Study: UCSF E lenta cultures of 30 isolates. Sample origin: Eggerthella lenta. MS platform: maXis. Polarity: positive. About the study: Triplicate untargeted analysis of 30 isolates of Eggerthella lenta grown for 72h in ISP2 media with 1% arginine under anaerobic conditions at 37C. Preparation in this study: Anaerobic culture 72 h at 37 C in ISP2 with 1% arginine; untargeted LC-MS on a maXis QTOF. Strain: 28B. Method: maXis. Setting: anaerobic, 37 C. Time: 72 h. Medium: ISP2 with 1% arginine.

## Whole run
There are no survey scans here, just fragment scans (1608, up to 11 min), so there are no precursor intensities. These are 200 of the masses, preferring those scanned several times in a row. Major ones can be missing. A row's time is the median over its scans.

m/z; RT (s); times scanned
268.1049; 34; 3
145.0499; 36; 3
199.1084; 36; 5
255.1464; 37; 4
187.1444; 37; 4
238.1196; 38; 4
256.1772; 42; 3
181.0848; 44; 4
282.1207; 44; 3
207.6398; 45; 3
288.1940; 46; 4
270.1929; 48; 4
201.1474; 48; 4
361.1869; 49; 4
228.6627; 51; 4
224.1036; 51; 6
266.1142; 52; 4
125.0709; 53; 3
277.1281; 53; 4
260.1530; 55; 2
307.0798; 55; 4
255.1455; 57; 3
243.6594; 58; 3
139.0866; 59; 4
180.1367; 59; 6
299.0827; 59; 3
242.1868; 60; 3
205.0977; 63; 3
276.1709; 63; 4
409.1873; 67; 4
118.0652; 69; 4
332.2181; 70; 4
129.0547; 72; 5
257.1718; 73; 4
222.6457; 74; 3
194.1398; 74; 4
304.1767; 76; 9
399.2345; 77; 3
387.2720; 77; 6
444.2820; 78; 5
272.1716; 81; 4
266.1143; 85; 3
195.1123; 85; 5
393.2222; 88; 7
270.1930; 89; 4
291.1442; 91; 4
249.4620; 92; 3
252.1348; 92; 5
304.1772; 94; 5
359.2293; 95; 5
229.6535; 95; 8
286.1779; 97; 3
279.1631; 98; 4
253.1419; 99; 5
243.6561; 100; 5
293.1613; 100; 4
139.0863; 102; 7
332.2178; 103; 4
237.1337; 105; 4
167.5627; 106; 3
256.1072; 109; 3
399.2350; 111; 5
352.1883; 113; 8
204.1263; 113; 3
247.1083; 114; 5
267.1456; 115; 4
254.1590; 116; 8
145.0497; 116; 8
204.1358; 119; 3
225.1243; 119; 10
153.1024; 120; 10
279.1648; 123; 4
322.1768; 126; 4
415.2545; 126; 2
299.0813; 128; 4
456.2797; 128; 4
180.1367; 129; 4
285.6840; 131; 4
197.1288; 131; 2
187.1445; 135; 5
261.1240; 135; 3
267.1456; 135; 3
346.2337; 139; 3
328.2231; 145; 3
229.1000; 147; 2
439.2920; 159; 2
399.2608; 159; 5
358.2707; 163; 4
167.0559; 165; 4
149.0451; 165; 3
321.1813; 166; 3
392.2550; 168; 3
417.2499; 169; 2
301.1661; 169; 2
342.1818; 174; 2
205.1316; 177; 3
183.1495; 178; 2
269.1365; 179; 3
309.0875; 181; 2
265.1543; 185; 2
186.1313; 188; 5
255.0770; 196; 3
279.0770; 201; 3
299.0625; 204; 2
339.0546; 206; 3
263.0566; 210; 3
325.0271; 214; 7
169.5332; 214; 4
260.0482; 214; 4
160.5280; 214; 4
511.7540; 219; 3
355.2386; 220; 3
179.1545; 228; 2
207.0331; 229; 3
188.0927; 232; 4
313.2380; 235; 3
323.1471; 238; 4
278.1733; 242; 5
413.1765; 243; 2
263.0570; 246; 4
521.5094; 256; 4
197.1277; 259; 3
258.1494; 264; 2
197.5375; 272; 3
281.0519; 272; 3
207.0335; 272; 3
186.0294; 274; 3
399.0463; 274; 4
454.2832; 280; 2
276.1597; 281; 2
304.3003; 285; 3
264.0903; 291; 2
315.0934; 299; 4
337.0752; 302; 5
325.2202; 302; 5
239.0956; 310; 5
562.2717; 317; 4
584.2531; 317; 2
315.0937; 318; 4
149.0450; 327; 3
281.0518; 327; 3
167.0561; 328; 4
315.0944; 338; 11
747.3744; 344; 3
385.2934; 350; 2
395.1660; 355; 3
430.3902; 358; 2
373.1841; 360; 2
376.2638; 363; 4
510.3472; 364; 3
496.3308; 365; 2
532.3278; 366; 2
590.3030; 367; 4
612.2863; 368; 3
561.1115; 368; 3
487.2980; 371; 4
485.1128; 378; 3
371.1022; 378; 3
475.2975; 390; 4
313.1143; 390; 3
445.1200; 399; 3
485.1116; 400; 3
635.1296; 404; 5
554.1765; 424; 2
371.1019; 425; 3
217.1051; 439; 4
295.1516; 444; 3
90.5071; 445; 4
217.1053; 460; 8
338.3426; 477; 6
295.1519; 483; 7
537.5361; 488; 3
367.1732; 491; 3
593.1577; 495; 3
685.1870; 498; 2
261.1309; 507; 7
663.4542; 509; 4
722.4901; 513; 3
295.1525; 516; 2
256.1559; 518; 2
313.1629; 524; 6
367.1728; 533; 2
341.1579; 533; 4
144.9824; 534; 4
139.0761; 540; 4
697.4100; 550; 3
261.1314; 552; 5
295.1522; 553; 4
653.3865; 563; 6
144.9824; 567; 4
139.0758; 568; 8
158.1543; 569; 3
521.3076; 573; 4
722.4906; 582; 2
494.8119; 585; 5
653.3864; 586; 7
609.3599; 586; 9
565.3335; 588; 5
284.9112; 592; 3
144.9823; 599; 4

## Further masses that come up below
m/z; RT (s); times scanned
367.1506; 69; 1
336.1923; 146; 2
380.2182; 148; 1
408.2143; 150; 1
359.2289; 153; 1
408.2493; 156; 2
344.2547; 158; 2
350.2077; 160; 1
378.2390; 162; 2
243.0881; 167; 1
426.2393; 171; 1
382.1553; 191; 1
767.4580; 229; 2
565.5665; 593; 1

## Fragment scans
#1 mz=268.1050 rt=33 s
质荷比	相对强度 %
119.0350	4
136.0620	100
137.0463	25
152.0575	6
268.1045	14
Likely Adenosine, Nc1ncnc2c1ncn2C1OC(CO)C(O)C1O (C10H13N5O4, [M+H]+). Estimated probability 0.84. Likely class: Purine nucleosides.
Structure candidates for C10H13N5O4 [M+H]+, most likely first: Adenosine, Nc1ncnc2c1ncn2C1OC(CO)C(O)C1O: 84%; not listed: 16%
Annotated peaks: m/z 268.1045 C10H14N5O4+ precursor; m/z 152.0575 C5H6N5O+; m/z 137.0463 C5H5N4O+; m/z 136.0620 C5H6N5+ protonated adenine

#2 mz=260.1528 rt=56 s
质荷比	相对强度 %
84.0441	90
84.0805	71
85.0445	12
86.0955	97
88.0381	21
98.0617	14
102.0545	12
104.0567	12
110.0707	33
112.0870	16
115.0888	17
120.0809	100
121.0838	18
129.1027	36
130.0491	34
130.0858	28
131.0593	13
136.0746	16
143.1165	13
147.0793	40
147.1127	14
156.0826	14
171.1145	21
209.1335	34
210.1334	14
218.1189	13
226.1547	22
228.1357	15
Tentatively 1,N6-Hydroxy-epoxyoctenal-adenine, CCCCCC(O)c1cnc2c3[nH]cnc3ncn12 or a related isomer (C13H17N5O, [M+H]+). The call may need more than this one scan. Estimated probability 0.50.
Structure candidates for C13H17N5O [M+H]+, most likely first: 1,N6-Hydroxy-epoxyoctenal-adenine, CCCCCC(O)c1cnc2c3[nH]cnc3ncn12: 38%; not listed: 62%
Annotated peaks: m/z 147.0793 C8H9N3+•; m/z 136.0746 C6H8N4+•; m/z 129.1027 C6H13N2O+; m/z 120.0809 C8H10N+; m/z 112.0870 C5H10N3+; m/z 110.0707 C5H8N3+; m/z 84.0805 C5H10N+; m/z 84.0441 C4H6NO+

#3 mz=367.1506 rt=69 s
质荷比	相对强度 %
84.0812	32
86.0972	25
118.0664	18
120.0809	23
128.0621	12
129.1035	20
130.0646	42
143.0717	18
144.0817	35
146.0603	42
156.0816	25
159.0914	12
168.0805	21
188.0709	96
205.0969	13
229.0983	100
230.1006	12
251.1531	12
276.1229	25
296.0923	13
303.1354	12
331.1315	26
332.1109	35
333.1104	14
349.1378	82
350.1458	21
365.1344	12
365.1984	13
Likely 1-beta-D-Glucopyranosyl-L-tryptophan, NC(Cc1cn(C2OC(CO)C(O)C(O)C2O)c2ccccc12)C(=O)O or a close isomer (C17H22N2O7, [M+H]+). Estimated probability 0.73.
Structure candidates for C17H22N2O7 [M+H]+, most likely first: 1-beta-D-Glucopyranosyl-L-tryptophan, NC(Cc1cn(C2OC(CO)C(O)C(O)C2O)c2ccccc12)C(=O)O: 10%; Tryptophan 2-C-mannoside, NC(Cc1c(C2OC(CO)C(O)C(O)C2O)[nH]c2ccccc12)C(=O)O: 10%; not listed: 80%
Annotated peaks: m/z 350.1458 C17H22N2O6+•; m/z 349.1378 C17H21N2O6+; m/z 333.1104 C16H17N2O6+; m/z 331.1315 C17H19N2O5+; m/z 303.1354 C16H19N2O4+; m/z 296.0923 C17H14NO4+; m/z 276.1229 C15H18NO4+; m/z 251.1531 C14H21NO3+•; m/z 229.0983 C13H13N2O2+; m/z 205.0969 C11H13N2O2+; m/z 188.0709 C11H10NO2+; m/z 168.0805 C12H10N+; m/z 159.0914 C10H11N2+; m/z 156.0816 C11H10N+; m/z 146.0603 C9H8NO+; m/z 144.0817 C10H10N+; m/z 130.0646 C9H8N+; m/z 129.1035 C6H13N2O+; m/z 128.0621 C10H8+•; m/z 120.0809 C8H10N+; m/z 86.0972 C5H12N+; m/z 84.0812 C5H10N+

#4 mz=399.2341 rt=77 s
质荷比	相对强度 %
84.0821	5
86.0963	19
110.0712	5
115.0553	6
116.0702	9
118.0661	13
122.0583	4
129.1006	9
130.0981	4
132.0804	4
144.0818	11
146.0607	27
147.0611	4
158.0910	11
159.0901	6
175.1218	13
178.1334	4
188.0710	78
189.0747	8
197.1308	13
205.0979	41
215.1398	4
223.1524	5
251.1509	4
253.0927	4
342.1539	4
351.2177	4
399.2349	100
Tentatively Pyroglutamylisoleucylarginine, CCC(C)C(NC(=O)C1CCC(=O)N1)C(=O)NC(CCCN=C(N)N)C(=O)O or a related isomer (C17H30N6O5, [M+H]+). Estimated probability 0.65.
Annotated peaks: m/z 399.2349 C17H31N6O5+ precursor; m/z 253.0927 C10H13N4O4+; m/z 251.1509 C12H19N4O2+; m/z 223.1524 C6H19N6O3+; m/z 215.1398 C10H19N2O3+; m/z 205.0979 C11H13N2O2+; m/z 188.0710 C11H10NO2+; m/z 178.1334 C10H16N3+; m/z 146.0607 C9H8NO+; m/z 144.0818 C10H10N+; m/z 132.0804 C9H10N+; m/z 130.0981 C5H12N3O+; m/z 118.0661 C8H8N+; m/z 116.0702 C5H10NO2+; m/z 115.0553 C9H7+; m/z 110.0712 C5H8N3+; m/z 86.0963 C5H12N+

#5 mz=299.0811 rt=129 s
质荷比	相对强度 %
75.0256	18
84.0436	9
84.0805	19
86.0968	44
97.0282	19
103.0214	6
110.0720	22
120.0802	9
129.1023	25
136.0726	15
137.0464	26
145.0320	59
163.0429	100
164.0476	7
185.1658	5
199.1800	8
Likely 5'-Methylthioinosine, CSCC1OC(n2cnc3c(=O)[nH]cnc32)C(O)C1O (C11H14N4O4S, [M+H]+). Estimated probability 0.74.
Structure candidates for C11H14N4O4S [M+H]+, most likely first: 5'-Methylthioinosine, CSCC1OC(n2cnc3c(=O)[nH]cnc32)C(O)C1O: 74%; not listed: 26%
Annotated peaks: m/z 163.0429 C6H11O3S+ from *C1OC(CSC)C(O)C1O; m/z 145.0320 C6H9O2S+; m/z 137.0464 C5H5N4O+ from *n1cnc2c(=O)[nH]cnc21; m/z 136.0726 C3H10N3O3+; m/z 120.0802 C8H10N+; m/z 110.0720 C5H8N3+; m/z 103.0214 C4H7OS+; m/z 97.0282 C5H5O2+; m/z 86.0968 C5H12N+; m/z 84.0805 C5H10N+; m/z 75.0256 C3H7S+

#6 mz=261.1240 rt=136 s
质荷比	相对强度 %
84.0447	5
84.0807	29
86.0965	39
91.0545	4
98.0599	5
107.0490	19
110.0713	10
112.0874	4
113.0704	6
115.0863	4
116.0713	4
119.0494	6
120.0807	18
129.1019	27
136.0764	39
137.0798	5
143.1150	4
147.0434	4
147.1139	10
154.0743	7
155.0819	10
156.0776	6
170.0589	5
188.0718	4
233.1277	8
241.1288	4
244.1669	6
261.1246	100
Tentatively cyclo(tyrosyl-prolyl), O=C1NC(Cc2ccc(O)cc2)C(=O)N2CCCC12 or a related isomer (C14H16N2O3, [M+H]+). Estimated probability 0.66.
Annotated peaks: m/z 261.1246 C14H17N2O3+ precursor; m/z 233.1277 C13H17N2O2+; m/z 188.0718 C11H10NO2+; m/z 155.0819 C7H11N2O2+; m/z 154.0743 C7H10N2O2+•; m/z 147.0434 C9H7O2+; m/z 136.0764 C8H10NO+; m/z 129.1019 C6H13N2O+; m/z 120.0807 C8H10N+; m/z 119.0494 C8H7O+; m/z 116.0713 C5H10NO2+; m/z 115.0863 C5H11N2O+; m/z 113.0704 C5H9N2O+; m/z 107.0490 C7H7O+; m/z 98.0599 C5H8NO+; m/z 91.0545 C7H7+; m/z 86.0965 C5H12N+; m/z 84.0807 C5H10N+; m/z 84.0447 C4H6NO+

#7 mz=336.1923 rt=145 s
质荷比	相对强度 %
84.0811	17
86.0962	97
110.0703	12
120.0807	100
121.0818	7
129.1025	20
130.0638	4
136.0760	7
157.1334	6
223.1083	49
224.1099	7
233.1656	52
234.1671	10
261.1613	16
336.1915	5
Tentatively Leu-Phe-Gly, CC(C)CC(N)C(=O)NC(Cc1ccccc1)C(=O)NCC(=O)O or a related isomer (C17H25N3O4, [M+H]+). Estimated probability 0.52. Likely class: Polypeptides.
Structure candidates for C17H25N3O4 [M+H]+, most likely first: Leu-Phe-Gly, CC(C)CC(N)C(=O)NC(Cc1ccccc1)C(=O)NCC(=O)O: 38%; Ile-Phe-Gly, CCC(C)C(N)C(=O)NC(Cc1ccccc1)C(=O)NCC(=O)O: 7%; not listed: 55%
Annotated peaks: m/z 336.1915 C17H26N3O4+ precursor; m/z 261.1613 C15H21N2O2+; m/z 233.1656 C14H21N2O+; m/z 223.1083 C11H15N2O3+; m/z 157.1334 C8H17N2O+; m/z 136.0760 C8H10NO+; m/z 129.1025 C6H13N2O+; m/z 120.0807 C8H10N+; m/z 86.0962 C5H12N+; m/z 84.0811 C5H10N+

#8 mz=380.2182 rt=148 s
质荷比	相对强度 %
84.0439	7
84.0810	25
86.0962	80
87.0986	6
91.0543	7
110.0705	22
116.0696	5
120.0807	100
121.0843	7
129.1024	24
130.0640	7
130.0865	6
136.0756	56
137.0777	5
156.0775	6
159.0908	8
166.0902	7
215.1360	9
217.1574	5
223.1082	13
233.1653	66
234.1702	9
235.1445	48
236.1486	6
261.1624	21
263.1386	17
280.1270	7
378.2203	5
Tentatively Leu-Phe-Thr, CC(C)CC(N)C(=O)NC(Cc1ccccc1)C(=O)NC(C(=O)O)C(C)O or a related isomer (C19H29N3O5, [M+H]+). Estimated probability 0.52.
Structure candidates for C19H29N3O5 [M+H]+, most likely first: Leu-Phe-Thr, CC(C)CC(N)C(=O)NC(Cc1ccccc1)C(=O)NC(C(=O)O)C(C)O: 10%; not listed: 90%
Annotated peaks: m/z 263.1386 C14H19N2O3+; m/z 235.1445 C13H19N2O2+; m/z 233.1653 C14H21N2O+; m/z 223.1082 C11H15N2O3+; m/z 156.0775 C6H10N3O2+; m/z 136.0756 C8H10NO+; m/z 130.0865 C6H12NO2+; m/z 129.1024 C6H13N2O+; m/z 120.0807 C8H10N+; m/z 110.0705 C5H8N3+; m/z 91.0543 C7H7+; m/z 86.0962 C5H12N+; m/z 84.0810 C5H10N+; m/z 84.0439 C4H6NO+

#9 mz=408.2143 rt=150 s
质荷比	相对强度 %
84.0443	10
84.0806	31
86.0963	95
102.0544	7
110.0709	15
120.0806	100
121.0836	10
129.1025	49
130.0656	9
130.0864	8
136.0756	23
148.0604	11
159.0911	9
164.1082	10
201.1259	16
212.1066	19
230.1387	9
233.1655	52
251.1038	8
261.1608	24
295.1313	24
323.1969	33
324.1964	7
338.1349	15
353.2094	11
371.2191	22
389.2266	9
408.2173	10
Tentatively Leu-Phe-Glu, CC(C)CC(N)C(=O)NC(Cc1ccccc1)C(=O)NC(CCC(=O)O)C(=O)O or a related isomer (C20H29N3O6, [M+H]+). Estimated probability 0.52. Likely class: Polypeptides.
Annotated peaks: m/z 408.2173 C20H30N3O6+ precursor; m/z 353.2094 C18H29N2O5+; m/z 338.1349 C15H20N3O6+; m/z 323.1969 C17H27N2O4+; m/z 261.1608 C15H21N2O2+; m/z 251.1038 C12H15N2O4+; m/z 233.1655 C14H21N2O+; m/z 230.1387 C11H20NO4+; m/z 212.1066 C14H14NO+; m/z 201.1259 C12H15N3+•; m/z 164.1082 C10H14NO+; m/z 159.0911 C10H11N2+; m/z 148.0604 C5H10NO4+; m/z 136.0756 C8H10NO+; m/z 130.0864 C6H12NO2+; m/z 130.0656 C9H8N+; m/z 129.1025 C6H13N2O+; m/z 120.0806 C8H10N+; m/z 110.0709 C5H8N3+; m/z 102.0544 C4H8NO2+; m/z 86.0963 C5H12N+; m/z 84.0806 C5H10N+; m/z 84.0443 C4H6NO+

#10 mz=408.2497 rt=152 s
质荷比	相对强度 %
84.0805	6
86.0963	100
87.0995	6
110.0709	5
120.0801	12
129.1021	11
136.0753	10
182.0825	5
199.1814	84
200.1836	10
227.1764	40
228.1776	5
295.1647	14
Likely Leu-Leu-Tyr, CC(C)CC(N)C(=O)NC(CC(C)C)C(=O)NC(Cc1ccc(O)cc1)C(=O)O or a close isomer (C21H33N3O5, [M+H]+). Estimated probability 0.89.
Structure candidates for C21H33N3O5 [M+H]+, most likely first: Leu-Leu-Tyr, CC(C)CC(N)C(=O)NC(CC(C)C)C(=O)NC(Cc1ccc(O)cc1)C(=O)O: 7%; Leu-Ile-Tyr, CCC(C)C(NC(=O)C(N)CC(C)C)C(=O)NC(Cc1ccc(O)cc1)C(=O)O: 5%; Ile-Leu-Tyr, CCC(C)C(N)C(=O)NC(CC(C)C)C(=O)NC(Cc1ccc(O)cc1)C(=O)O: 3%; not listed: 85%
Annotated peaks: m/z 295.1647 C15H23N2O4+; m/z 227.1764 C12H23N2O2+; m/z 199.1814 C11H23N2O+; m/z 182.0825 C9H12NO3+; m/z 136.0753 C8H10NO+; m/z 129.1021 C6H13N2O+; m/z 120.0801 C8H10N+; m/z 110.0709 C5H8N3+; m/z 86.0963 C5H12N+; m/z 84.0805 C5H10N+

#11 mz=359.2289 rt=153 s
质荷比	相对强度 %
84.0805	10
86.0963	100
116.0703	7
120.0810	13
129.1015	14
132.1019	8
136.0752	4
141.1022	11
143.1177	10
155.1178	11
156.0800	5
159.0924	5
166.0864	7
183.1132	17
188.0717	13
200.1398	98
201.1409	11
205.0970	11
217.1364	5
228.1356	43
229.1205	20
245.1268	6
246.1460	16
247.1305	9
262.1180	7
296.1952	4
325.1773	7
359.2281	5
Tentatively Leu-Asn-Ile, CCC(C)C(NC(=O)C(CC(N)=O)NC(=O)C(N)CC(C)C)C(=O)O or a related isomer (C16H30N4O5, [M+H]+). Estimated probability 0.51.
Annotated peaks: m/z 359.2281 C16H31N4O5+ precursor; m/z 247.1305 C10H19N2O5+; m/z 246.1460 C10H20N3O4+; m/z 229.1205 C13H15N3O+•; m/z 228.1356 C10H18N3O3+; m/z 200.1398 C9H18N3O2+; m/z 188.0717 C11H10NO2+; m/z 183.1132 C9H15N2O2+; m/z 166.0864 C9H12NO2+; m/z 159.0924 C10H11N2+; m/z 155.1178 C8H15N2O+; m/z 143.1177 C7H15N2O+; m/z 141.1022 C7H13N2O+; m/z 136.0752 C8H10NO+; m/z 132.1019 C6H14NO2+; m/z 129.1015 C6H13N2O+; m/z 120.0810 C8H10N+; m/z 116.0703 C5H10NO2+; m/z 86.0963 C5H12N+; m/z 84.0805 C5H10N+

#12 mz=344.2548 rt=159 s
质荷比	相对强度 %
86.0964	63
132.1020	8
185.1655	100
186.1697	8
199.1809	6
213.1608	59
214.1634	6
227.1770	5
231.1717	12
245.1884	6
Tentatively Val-Leu-Ile, CCC(C)C(NC(=O)C(CC(C)C)NC(=O)C(N)C(C)C)C(=O)O or a related isomer (C17H33N3O4, [M+H]+). Estimated probability 0.51. Likely class: Polypeptides.
Annotated peaks: m/z 231.1717 C11H23N2O3+; m/z 227.1770 C12H23N2O2+; m/z 213.1608 C11H21N2O2+; m/z 199.1809 C11H23N2O+; m/z 185.1655 C10H21N2O+; m/z 132.1020 C6H14NO2+; m/z 86.0964 C5H12N+

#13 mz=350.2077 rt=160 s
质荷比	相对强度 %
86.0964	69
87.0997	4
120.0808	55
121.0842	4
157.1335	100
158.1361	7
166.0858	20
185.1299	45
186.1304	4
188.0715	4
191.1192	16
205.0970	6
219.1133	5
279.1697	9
Tentatively Ala-Leu-Phe, CC(C)CC(NC(=O)C(C)N)C(=O)NC(Cc1ccccc1)C(=O)O or a related isomer (C18H27N3O4, [M+H]+). Estimated probability 0.53.
Structure candidates for C18H27N3O4 [M+H]+, most likely first: Ala-Leu-Phe, CC(C)CC(NC(=O)C(C)N)C(=O)NC(Cc1ccccc1)C(=O)O: 40%; Ala-Ile-Phe, CCC(C)C(NC(=O)C(C)N)C(=O)NC(Cc1ccccc1)C(=O)O: 4%; Ala-Phe-Leu, CC(C)CC(NC(=O)C(Cc1ccccc1)NC(=O)C(C)N)C(=O)O: 3%; not listed: 53%
Annotated peaks: m/z 279.1697 C15H23N2O3+; m/z 219.1133 C12H15N2O2+; m/z 205.0970 C11H13N2O2+; m/z 191.1192 C11H15N2O+; m/z 188.0715 C11H10NO2+; m/z 185.1299 C9H17N2O2+; m/z 166.0858 C9H12NO2+; m/z 157.1335 C8H17N2O+; m/z 120.0808 C8H10N+; m/z 86.0964 C5H12N+

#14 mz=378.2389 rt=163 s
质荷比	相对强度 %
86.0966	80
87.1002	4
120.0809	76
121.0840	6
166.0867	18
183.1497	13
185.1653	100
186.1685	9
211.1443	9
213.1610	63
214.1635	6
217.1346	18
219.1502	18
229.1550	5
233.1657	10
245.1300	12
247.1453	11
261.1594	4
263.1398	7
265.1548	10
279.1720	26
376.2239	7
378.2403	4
Tentatively Val-Leu-Phe, CC(C)CC(NC(=O)C(N)C(C)C)C(=O)NC(Cc1ccccc1)C(=O)O or a related isomer (C20H31N3O4, [M+H]+). Estimated probability 0.51.
Annotated peaks: m/z 378.2403 C20H32N3O4+ precursor; m/z 279.1720 C15H23N2O3+; m/z 265.1548 C14H21N2O3+; m/z 263.1398 C14H19N2O3+; m/z 261.1594 C15H21N2O2+; m/z 247.1453 C14H19N2O2+; m/z 245.1300 C14H17N2O2+; m/z 233.1657 C14H21N2O+; m/z 229.1550 C11H21N2O3+; m/z 219.1502 C13H19N2O+; m/z 217.1346 C13H17N2O+; m/z 213.1610 C11H21N2O2+; m/z 211.1443 C11H19N2O2+; m/z 185.1653 C10H21N2O+; m/z 183.1497 C10H19N2O+; m/z 166.0867 C9H12NO2+; m/z 120.0809 C8H10N+; m/z 86.0966 C5H12N+

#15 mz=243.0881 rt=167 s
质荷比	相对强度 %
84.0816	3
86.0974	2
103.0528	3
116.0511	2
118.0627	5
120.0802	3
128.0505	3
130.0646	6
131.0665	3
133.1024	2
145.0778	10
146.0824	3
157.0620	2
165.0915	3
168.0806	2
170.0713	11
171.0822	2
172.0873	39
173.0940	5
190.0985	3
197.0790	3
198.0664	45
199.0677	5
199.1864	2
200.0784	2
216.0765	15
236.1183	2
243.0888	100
Formula C12H10N4O2, ion [M+H]+. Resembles lumichrome (Cc1cc2nc3[nH]c(=O)[nH]c(=O)c3nc2cc1C) but not peak for peak; possibly an isomer.
Annotated peaks: m/z 243.0888 C12H11N4O2+ precursor; m/z 216.0765 C11H10N3O2+; m/z 198.0664 C11H8N3O+; m/z 173.0940 C10H11N3+•; m/z 172.0873 C10H10N3+; m/z 170.0713 C10H8N3+; m/z 130.0646 C9H8N+

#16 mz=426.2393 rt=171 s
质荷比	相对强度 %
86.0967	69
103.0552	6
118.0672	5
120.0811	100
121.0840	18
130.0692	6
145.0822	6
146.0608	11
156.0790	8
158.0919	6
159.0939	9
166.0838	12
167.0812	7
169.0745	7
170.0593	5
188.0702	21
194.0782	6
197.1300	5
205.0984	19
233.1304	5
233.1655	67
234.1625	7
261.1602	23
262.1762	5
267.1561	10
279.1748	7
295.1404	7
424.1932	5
Tentatively Phe-Leu-Phe, CC(C)CC(NC(=O)C(N)Cc1ccccc1)C(=O)NC(Cc1ccccc1)C(=O)O or a related isomer (C24H31N3O4, [M+H]+). Estimated probability 0.51.
Annotated peaks: m/z 279.1748 C20H23O+; m/z 262.1762 C11H24N3O4+; m/z 261.1602 C15H21N2O2+; m/z 233.1655 C14H21N2O+; m/z 233.1304 C13H17N2O2+; m/z 205.0984 C11H13N2O2+; m/z 197.1300 C10H17N2O2+; m/z 188.0702 C11H10NO2+; m/z 170.0593 C11H8NO+; m/z 167.0812 C8H11N2O2+; m/z 158.0919 C6H12N3O2+; m/z 146.0608 C9H8NO+; m/z 120.0811 C8H10N+; m/z 103.0552 C8H7+; m/z 86.0967 C5H12N+

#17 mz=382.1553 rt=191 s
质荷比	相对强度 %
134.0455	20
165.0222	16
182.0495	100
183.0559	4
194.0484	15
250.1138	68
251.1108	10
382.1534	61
Likely CSc1nc(NCC=C(C)C)c2ncn(C3OC(CO)C(O)C3O)c2n1 (C16H23N5O4S, [M+H]+). Estimated probability 0.75.
Structure candidates for C16H23N5O4S [M+H]+, most likely first: CSc1nc(NCC=C(C)C)c2ncn(C3OC(CO)C(O)C3O)c2n1: 75%; not listed: 25%
Annotated peaks: m/z 194.0484 C6H12NO4S+; m/z 165.0222 C5H9O4S+

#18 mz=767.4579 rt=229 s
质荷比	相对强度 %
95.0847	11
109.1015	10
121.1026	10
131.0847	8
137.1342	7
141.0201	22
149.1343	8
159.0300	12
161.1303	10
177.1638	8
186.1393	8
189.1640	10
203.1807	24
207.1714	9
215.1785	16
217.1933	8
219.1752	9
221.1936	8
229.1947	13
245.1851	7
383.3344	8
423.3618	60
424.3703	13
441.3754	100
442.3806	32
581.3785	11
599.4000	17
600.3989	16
Likely Soyasaponin IV, CC1(C)CC(O)C2(C)CCC3(C)C(=CCC4C5(C)CCC(OC6OC(C(=O)O)C(O)C(O)C6OC6OCC(O)C(O)C6O)C(C)(CO)C5CCC43C)C2C1 or a close isomer (C41H66O13, [M+H]+). Estimated probability 0.81.
Structure candidates for C41H66O13 [M+H]+, most likely first: Soyasaponin IV, CC1(C)CC(O)C2(C)CCC3(C)C(=CCC4C5(C)CCC(OC6OC(C(=O)O)C(O)C(O)C6OC6OCC(O)C(O)C6O)C(C)(CO)C5CCC43C)C2C1: 30%; CC1(C)CC(O)C2(C)CCC3(C)C(=CCC4C5(C)CCC(OC6OC(C(=O)O)C(O)C(O)C6OC6OC(CO)C(O)C6O)C(C)(CO)C5CCC43C)C2C1: 5%; not listed: 65%
Annotated peaks: m/z 599.4000 C29H59O12+; m/z 441.3754 C30H49O2+; m/z 424.3703 C30H48O+•; m/z 423.3618 C30H47O+; m/z 229.1947 C17H25+; m/z 219.1752 C15H23O+; m/z 215.1785 C16H23+; m/z 203.1807 C15H23+; m/z 189.1640 C14H21+; m/z 177.1638 C13H21+; m/z 159.0300 C6H7O5+; m/z 109.1015 C8H13+; m/z 95.0847 C7H11+

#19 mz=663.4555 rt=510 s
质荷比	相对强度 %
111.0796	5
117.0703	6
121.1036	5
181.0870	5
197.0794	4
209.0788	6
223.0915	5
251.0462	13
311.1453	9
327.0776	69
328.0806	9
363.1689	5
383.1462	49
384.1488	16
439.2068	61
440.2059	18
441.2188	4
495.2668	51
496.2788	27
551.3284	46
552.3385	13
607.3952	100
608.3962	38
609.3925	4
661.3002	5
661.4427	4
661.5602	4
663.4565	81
Level 3: C42H63O4P | [M+H]+ | Tris(2,4-di-tert-butylphenyl)phosphate or isomer | CC(C)(C)c1ccc(OP(=O)(Oc2ccc(C(C)(C)C)cc2C(C)(C)C)Oc2ccc(C(C)(C)C)cc2C(C)(C)C)c(C(C)(C)C)c1.
Annotated peaks: m/z 663.4565 C42H64O4P+ precursor; m/z 607.3952 C38H56O4P+; m/z 551.3284 C34H48O4P+; m/z 495.2668 C30H40O4P+; m/z 439.2068 C26H32O4P+; m/z 327.0776 C18H16O4P+

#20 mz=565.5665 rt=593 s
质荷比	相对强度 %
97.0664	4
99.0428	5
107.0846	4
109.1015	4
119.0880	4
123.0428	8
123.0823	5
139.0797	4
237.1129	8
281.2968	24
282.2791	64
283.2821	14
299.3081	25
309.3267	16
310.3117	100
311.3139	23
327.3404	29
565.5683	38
Likely N-[2-(hexadecanoylamino)ethyl]octadecanamide, CCCCCCCCCCCCCCCCCC(=O)NCCNC(=O)CCCCCCCCCCCCCCC or a close isomer (C36H72N2O2, [M+H]+). Estimated probability 0.71.
Annotated peaks: m/z 565.5683 C36H73N2O2+ precursor; m/z 310.3117 C20H40NO+; m/z 309.3267 C20H41N2+; m/z 299.3081 C18H39N2O+; m/z 282.2791 C18H36NO+; m/z 281.2968 C18H37N2+; m/z 109.1015 C8H13+

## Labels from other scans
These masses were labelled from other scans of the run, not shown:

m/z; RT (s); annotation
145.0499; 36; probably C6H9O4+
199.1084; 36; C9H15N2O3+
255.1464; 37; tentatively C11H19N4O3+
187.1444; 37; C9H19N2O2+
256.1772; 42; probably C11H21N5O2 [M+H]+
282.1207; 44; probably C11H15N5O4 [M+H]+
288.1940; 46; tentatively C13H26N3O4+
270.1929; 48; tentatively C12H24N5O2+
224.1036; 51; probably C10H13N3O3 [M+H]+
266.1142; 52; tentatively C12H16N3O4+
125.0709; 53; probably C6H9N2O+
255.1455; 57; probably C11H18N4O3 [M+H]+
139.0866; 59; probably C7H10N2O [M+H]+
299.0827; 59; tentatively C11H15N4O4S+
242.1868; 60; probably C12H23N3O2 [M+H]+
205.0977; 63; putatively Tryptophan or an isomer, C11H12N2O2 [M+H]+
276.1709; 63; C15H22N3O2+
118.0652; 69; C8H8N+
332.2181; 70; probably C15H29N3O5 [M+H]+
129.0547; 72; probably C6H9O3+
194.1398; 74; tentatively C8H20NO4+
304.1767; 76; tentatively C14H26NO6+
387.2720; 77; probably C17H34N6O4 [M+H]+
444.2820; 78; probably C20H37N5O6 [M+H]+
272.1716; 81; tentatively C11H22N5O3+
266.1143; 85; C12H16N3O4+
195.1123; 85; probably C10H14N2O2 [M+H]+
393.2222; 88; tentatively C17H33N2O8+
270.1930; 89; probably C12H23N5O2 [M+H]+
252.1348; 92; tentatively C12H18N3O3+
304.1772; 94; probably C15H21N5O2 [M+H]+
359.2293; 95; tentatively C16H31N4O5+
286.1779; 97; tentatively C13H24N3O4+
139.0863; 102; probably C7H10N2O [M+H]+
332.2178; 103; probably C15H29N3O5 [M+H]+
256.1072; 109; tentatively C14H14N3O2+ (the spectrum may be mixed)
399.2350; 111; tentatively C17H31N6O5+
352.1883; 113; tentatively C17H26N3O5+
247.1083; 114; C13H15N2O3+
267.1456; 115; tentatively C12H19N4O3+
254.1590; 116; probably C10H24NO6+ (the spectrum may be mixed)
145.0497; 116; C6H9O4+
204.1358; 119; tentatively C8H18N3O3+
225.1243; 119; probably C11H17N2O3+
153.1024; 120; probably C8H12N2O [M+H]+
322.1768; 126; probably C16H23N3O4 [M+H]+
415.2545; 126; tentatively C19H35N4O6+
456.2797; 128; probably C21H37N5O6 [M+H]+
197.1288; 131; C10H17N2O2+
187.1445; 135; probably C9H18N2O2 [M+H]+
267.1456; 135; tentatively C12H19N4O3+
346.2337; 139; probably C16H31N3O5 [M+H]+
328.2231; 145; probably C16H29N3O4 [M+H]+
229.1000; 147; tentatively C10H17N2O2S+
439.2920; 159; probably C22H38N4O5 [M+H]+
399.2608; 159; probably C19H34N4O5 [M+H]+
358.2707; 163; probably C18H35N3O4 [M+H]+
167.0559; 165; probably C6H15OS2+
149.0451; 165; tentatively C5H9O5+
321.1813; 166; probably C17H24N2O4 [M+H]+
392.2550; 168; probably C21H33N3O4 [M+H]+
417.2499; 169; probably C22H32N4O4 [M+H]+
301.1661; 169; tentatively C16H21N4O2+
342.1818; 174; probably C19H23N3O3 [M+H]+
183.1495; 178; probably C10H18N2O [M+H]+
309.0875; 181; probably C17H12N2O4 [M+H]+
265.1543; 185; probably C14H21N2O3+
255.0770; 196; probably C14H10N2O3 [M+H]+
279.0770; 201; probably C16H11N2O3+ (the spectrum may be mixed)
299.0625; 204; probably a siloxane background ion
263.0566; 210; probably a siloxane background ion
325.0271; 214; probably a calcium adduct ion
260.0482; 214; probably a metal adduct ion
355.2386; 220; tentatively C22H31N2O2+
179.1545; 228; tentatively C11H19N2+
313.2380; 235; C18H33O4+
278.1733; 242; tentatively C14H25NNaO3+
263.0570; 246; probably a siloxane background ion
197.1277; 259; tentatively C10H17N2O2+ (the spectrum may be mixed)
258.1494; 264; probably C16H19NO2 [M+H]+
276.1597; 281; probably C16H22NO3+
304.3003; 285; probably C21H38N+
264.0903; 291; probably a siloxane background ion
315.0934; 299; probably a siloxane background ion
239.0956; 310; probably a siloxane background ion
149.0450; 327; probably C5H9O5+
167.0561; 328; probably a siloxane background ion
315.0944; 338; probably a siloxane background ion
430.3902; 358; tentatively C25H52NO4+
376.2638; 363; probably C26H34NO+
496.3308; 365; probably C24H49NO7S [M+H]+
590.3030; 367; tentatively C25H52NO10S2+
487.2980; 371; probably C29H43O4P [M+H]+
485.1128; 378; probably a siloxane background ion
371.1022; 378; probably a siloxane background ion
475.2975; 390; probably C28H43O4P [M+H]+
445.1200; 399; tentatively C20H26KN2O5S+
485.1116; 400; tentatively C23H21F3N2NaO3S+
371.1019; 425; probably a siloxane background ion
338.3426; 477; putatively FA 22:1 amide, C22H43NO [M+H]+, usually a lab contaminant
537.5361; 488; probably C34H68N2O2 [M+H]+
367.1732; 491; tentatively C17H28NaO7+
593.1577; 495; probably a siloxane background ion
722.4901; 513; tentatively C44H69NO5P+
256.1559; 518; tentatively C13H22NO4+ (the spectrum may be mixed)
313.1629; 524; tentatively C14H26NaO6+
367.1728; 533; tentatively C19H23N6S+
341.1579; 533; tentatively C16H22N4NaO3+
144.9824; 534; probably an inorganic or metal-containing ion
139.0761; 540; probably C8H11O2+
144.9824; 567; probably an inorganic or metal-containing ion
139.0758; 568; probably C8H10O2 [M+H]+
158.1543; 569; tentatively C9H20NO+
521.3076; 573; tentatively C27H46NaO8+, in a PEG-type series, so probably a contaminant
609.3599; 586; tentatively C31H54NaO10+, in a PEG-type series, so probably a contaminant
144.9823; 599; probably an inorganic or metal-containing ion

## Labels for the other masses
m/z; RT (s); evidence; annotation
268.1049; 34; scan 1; likely Adenosine, C10H13N5O4 [M+H]+
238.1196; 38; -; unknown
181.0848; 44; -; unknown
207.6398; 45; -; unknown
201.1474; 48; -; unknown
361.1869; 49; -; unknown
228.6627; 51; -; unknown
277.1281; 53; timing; probably [M+Na]+ of the molecule that gives 255.1455 (C11H18N4O3)
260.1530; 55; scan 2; tentatively 1,N6-Hydroxy-epoxyoctenal-adenine or an isomer, C13H17N5O [M+H]+
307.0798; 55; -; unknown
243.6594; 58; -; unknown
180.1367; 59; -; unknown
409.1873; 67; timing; probably [2M+H]+ of the molecule that gives 205.0977 (putatively Tryptophan or an isomer)
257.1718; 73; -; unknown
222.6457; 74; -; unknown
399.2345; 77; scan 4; tentatively Pyroglutamylisoleucylarginine or an isomer, C17H30N6O5 [M+H]+
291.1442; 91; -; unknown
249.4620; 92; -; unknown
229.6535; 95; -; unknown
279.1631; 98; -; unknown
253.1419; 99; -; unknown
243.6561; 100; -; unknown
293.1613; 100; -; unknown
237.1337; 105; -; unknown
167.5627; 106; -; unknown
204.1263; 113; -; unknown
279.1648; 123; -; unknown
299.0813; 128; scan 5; likely 5'-Methylthioinosine, C11H14N4O4S [M+H]+
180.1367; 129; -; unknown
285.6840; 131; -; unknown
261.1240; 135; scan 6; tentatively cyclo(tyrosyl-prolyl) or an isomer, C14H16N2O3 [M+H]+
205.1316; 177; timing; probably [M+Na]+ of the molecule that gives 183.1495 (C10H18N2O)
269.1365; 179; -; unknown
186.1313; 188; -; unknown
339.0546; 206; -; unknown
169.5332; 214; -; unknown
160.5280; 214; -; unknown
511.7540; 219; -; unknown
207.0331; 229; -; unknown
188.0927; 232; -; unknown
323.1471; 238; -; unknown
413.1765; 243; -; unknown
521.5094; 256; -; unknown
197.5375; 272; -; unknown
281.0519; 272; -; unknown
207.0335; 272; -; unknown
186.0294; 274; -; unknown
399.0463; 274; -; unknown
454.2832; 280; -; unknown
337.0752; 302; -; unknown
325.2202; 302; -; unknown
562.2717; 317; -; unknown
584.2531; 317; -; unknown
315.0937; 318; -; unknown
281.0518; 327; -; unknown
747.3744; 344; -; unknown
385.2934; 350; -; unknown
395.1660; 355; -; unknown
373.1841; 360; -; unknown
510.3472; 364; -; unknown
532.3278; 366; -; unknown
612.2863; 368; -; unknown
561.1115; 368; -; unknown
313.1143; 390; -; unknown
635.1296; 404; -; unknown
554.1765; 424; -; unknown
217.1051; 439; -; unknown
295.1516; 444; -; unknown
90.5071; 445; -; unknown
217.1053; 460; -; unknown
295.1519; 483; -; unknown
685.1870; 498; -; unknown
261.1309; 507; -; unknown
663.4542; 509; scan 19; tentatively Tris(2,4-di-tert-butylphenyl)phosphate or an isomer, C42H63O4P [M+H]+, usually a lab contaminant
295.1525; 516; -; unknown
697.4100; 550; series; probably a PEG-type polymer or detergent, in a series with steps of C2H4O
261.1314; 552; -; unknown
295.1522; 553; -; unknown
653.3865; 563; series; probably a PEG-type polymer or detergent, in a series with steps of C2H4O
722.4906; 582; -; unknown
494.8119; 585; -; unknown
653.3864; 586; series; probably a PEG-type polymer or detergent, in a series with steps of C2H4O
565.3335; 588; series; probably a PEG-type polymer or detergent, in a series with steps of C2H4O
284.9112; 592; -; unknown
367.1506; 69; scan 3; likely 1-beta-D-Glucopyranosyl-L-tryptophan or an isomer, C17H22N2O7 [M+H]+
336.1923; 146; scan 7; tentatively Leu-Phe-Gly or an isomer, C17H25N3O4 [M+H]+
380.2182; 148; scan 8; tentatively Leu-Phe-Thr or an isomer, C19H29N3O5 [M+H]+
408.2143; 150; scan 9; tentatively Leu-Phe-Glu or an isomer, C20H29N3O6 [M+H]+
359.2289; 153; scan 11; tentatively Leu-Asn-Ile or an isomer, C16H30N4O5 [M+H]+
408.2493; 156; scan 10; likely Leu-Leu-Tyr or an isomer, C21H33N3O5 [M+H]+
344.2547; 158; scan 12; tentatively Val-Leu-Ile or an isomer, C17H33N3O4 [M+H]+
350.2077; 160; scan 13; tentatively Ala-Leu-Phe or an isomer, C18H27N3O4 [M+H]+
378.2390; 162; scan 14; tentatively Val-Leu-Phe or an isomer, C20H31N3O4 [M+H]+
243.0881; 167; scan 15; tentatively lumichrome or an isomer, C12H10N4O2 [M+H]+
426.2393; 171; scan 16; tentatively Phe-Leu-Phe or an isomer, C24H31N3O4 [M+H]+
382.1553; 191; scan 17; likely CSc1nc(NCC=C(C)C)c2ncn(C3OC(CO)C(O)C3O)c2n1, C16H23N5O4S [M+H]+
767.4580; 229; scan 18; likely Soyasaponin IV or an isomer, C41H66O13 [M+H]+
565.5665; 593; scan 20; likely N-[2-(hexadecanoylamino)ethyl]octadecanamide or an isomer, C36H72N2O2 [M+H]+, usually a lab contaminant

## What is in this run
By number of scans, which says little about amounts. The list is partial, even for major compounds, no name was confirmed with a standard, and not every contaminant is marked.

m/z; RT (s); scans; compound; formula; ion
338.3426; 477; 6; putatively FA 22:1 amide, usually a lab contaminant; C22H43NO; [M+H]+
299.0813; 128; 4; likely 5'-Methylthioinosine; C11H14N4O4S; [M+H]+
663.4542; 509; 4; tentatively Tris(2,4-di-tert-butylphenyl)phosphate or an isomer, usually a lab contaminant; C42H63O4P; [M+H]+
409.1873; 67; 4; putatively Tryptophan or an isomer; C11H12N2O2; probably [2M+H]+
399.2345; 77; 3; tentatively Pyroglutamylisoleucylarginine or an isomer; C17H30N6O5; [M+H]+
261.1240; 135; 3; tentatively cyclo(tyrosyl-prolyl) or an isomer; C14H16N2O3; [M+H]+
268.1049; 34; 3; likely Adenosine; C10H13N5O4; [M+H]+
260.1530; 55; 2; tentatively 1,N6-Hydroxy-epoxyoctenal-adenine or an isomer; C13H17N5O; [M+H]+
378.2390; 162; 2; tentatively Val-Leu-Phe or an isomer; C20H31N3O4; [M+H]+
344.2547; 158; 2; tentatively Val-Leu-Ile or an isomer; C17H33N3O4; [M+H]+
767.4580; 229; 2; likely Soyasaponin IV or an isomer; C41H66O13; [M+H]+
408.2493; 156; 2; likely Leu-Leu-Tyr or an isomer; C21H33N3O5; [M+H]+
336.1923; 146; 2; tentatively Leu-Phe-Gly or an isomer; C17H25N3O4; [M+H]+
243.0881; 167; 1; tentatively lumichrome or an isomer; C12H10N4O2; [M+H]+
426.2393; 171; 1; tentatively Phe-Leu-Phe or an isomer; C24H31N3O4; [M+H]+
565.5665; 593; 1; likely N-[2-(hexadecanoylamino)ethyl]octadecanamide or an isomer, usually a lab contaminant; C36H72N2O2; [M+H]+
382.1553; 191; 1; likely CSc1nc(NCC=C(C)C)c2ncn(C3OC(CO)C(O)C3O)c2n1; C16H23N5O4S; [M+H]+
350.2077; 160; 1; tentatively Ala-Leu-Phe or an isomer; C18H27N3O4; [M+H]+
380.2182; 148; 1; tentatively Leu-Phe-Thr or an isomer; C19H29N3O5; [M+H]+
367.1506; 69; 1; likely 1-beta-D-Glucopyranosyl-L-tryptophan or an isomer; C17H22N2O7; [M+H]+
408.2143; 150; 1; tentatively Leu-Phe-Glu or an isomer; C20H29N3O6; [M+H]+
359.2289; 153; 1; tentatively Leu-Asn-Ile or an isomer; C16H30N4O5; [M+H]+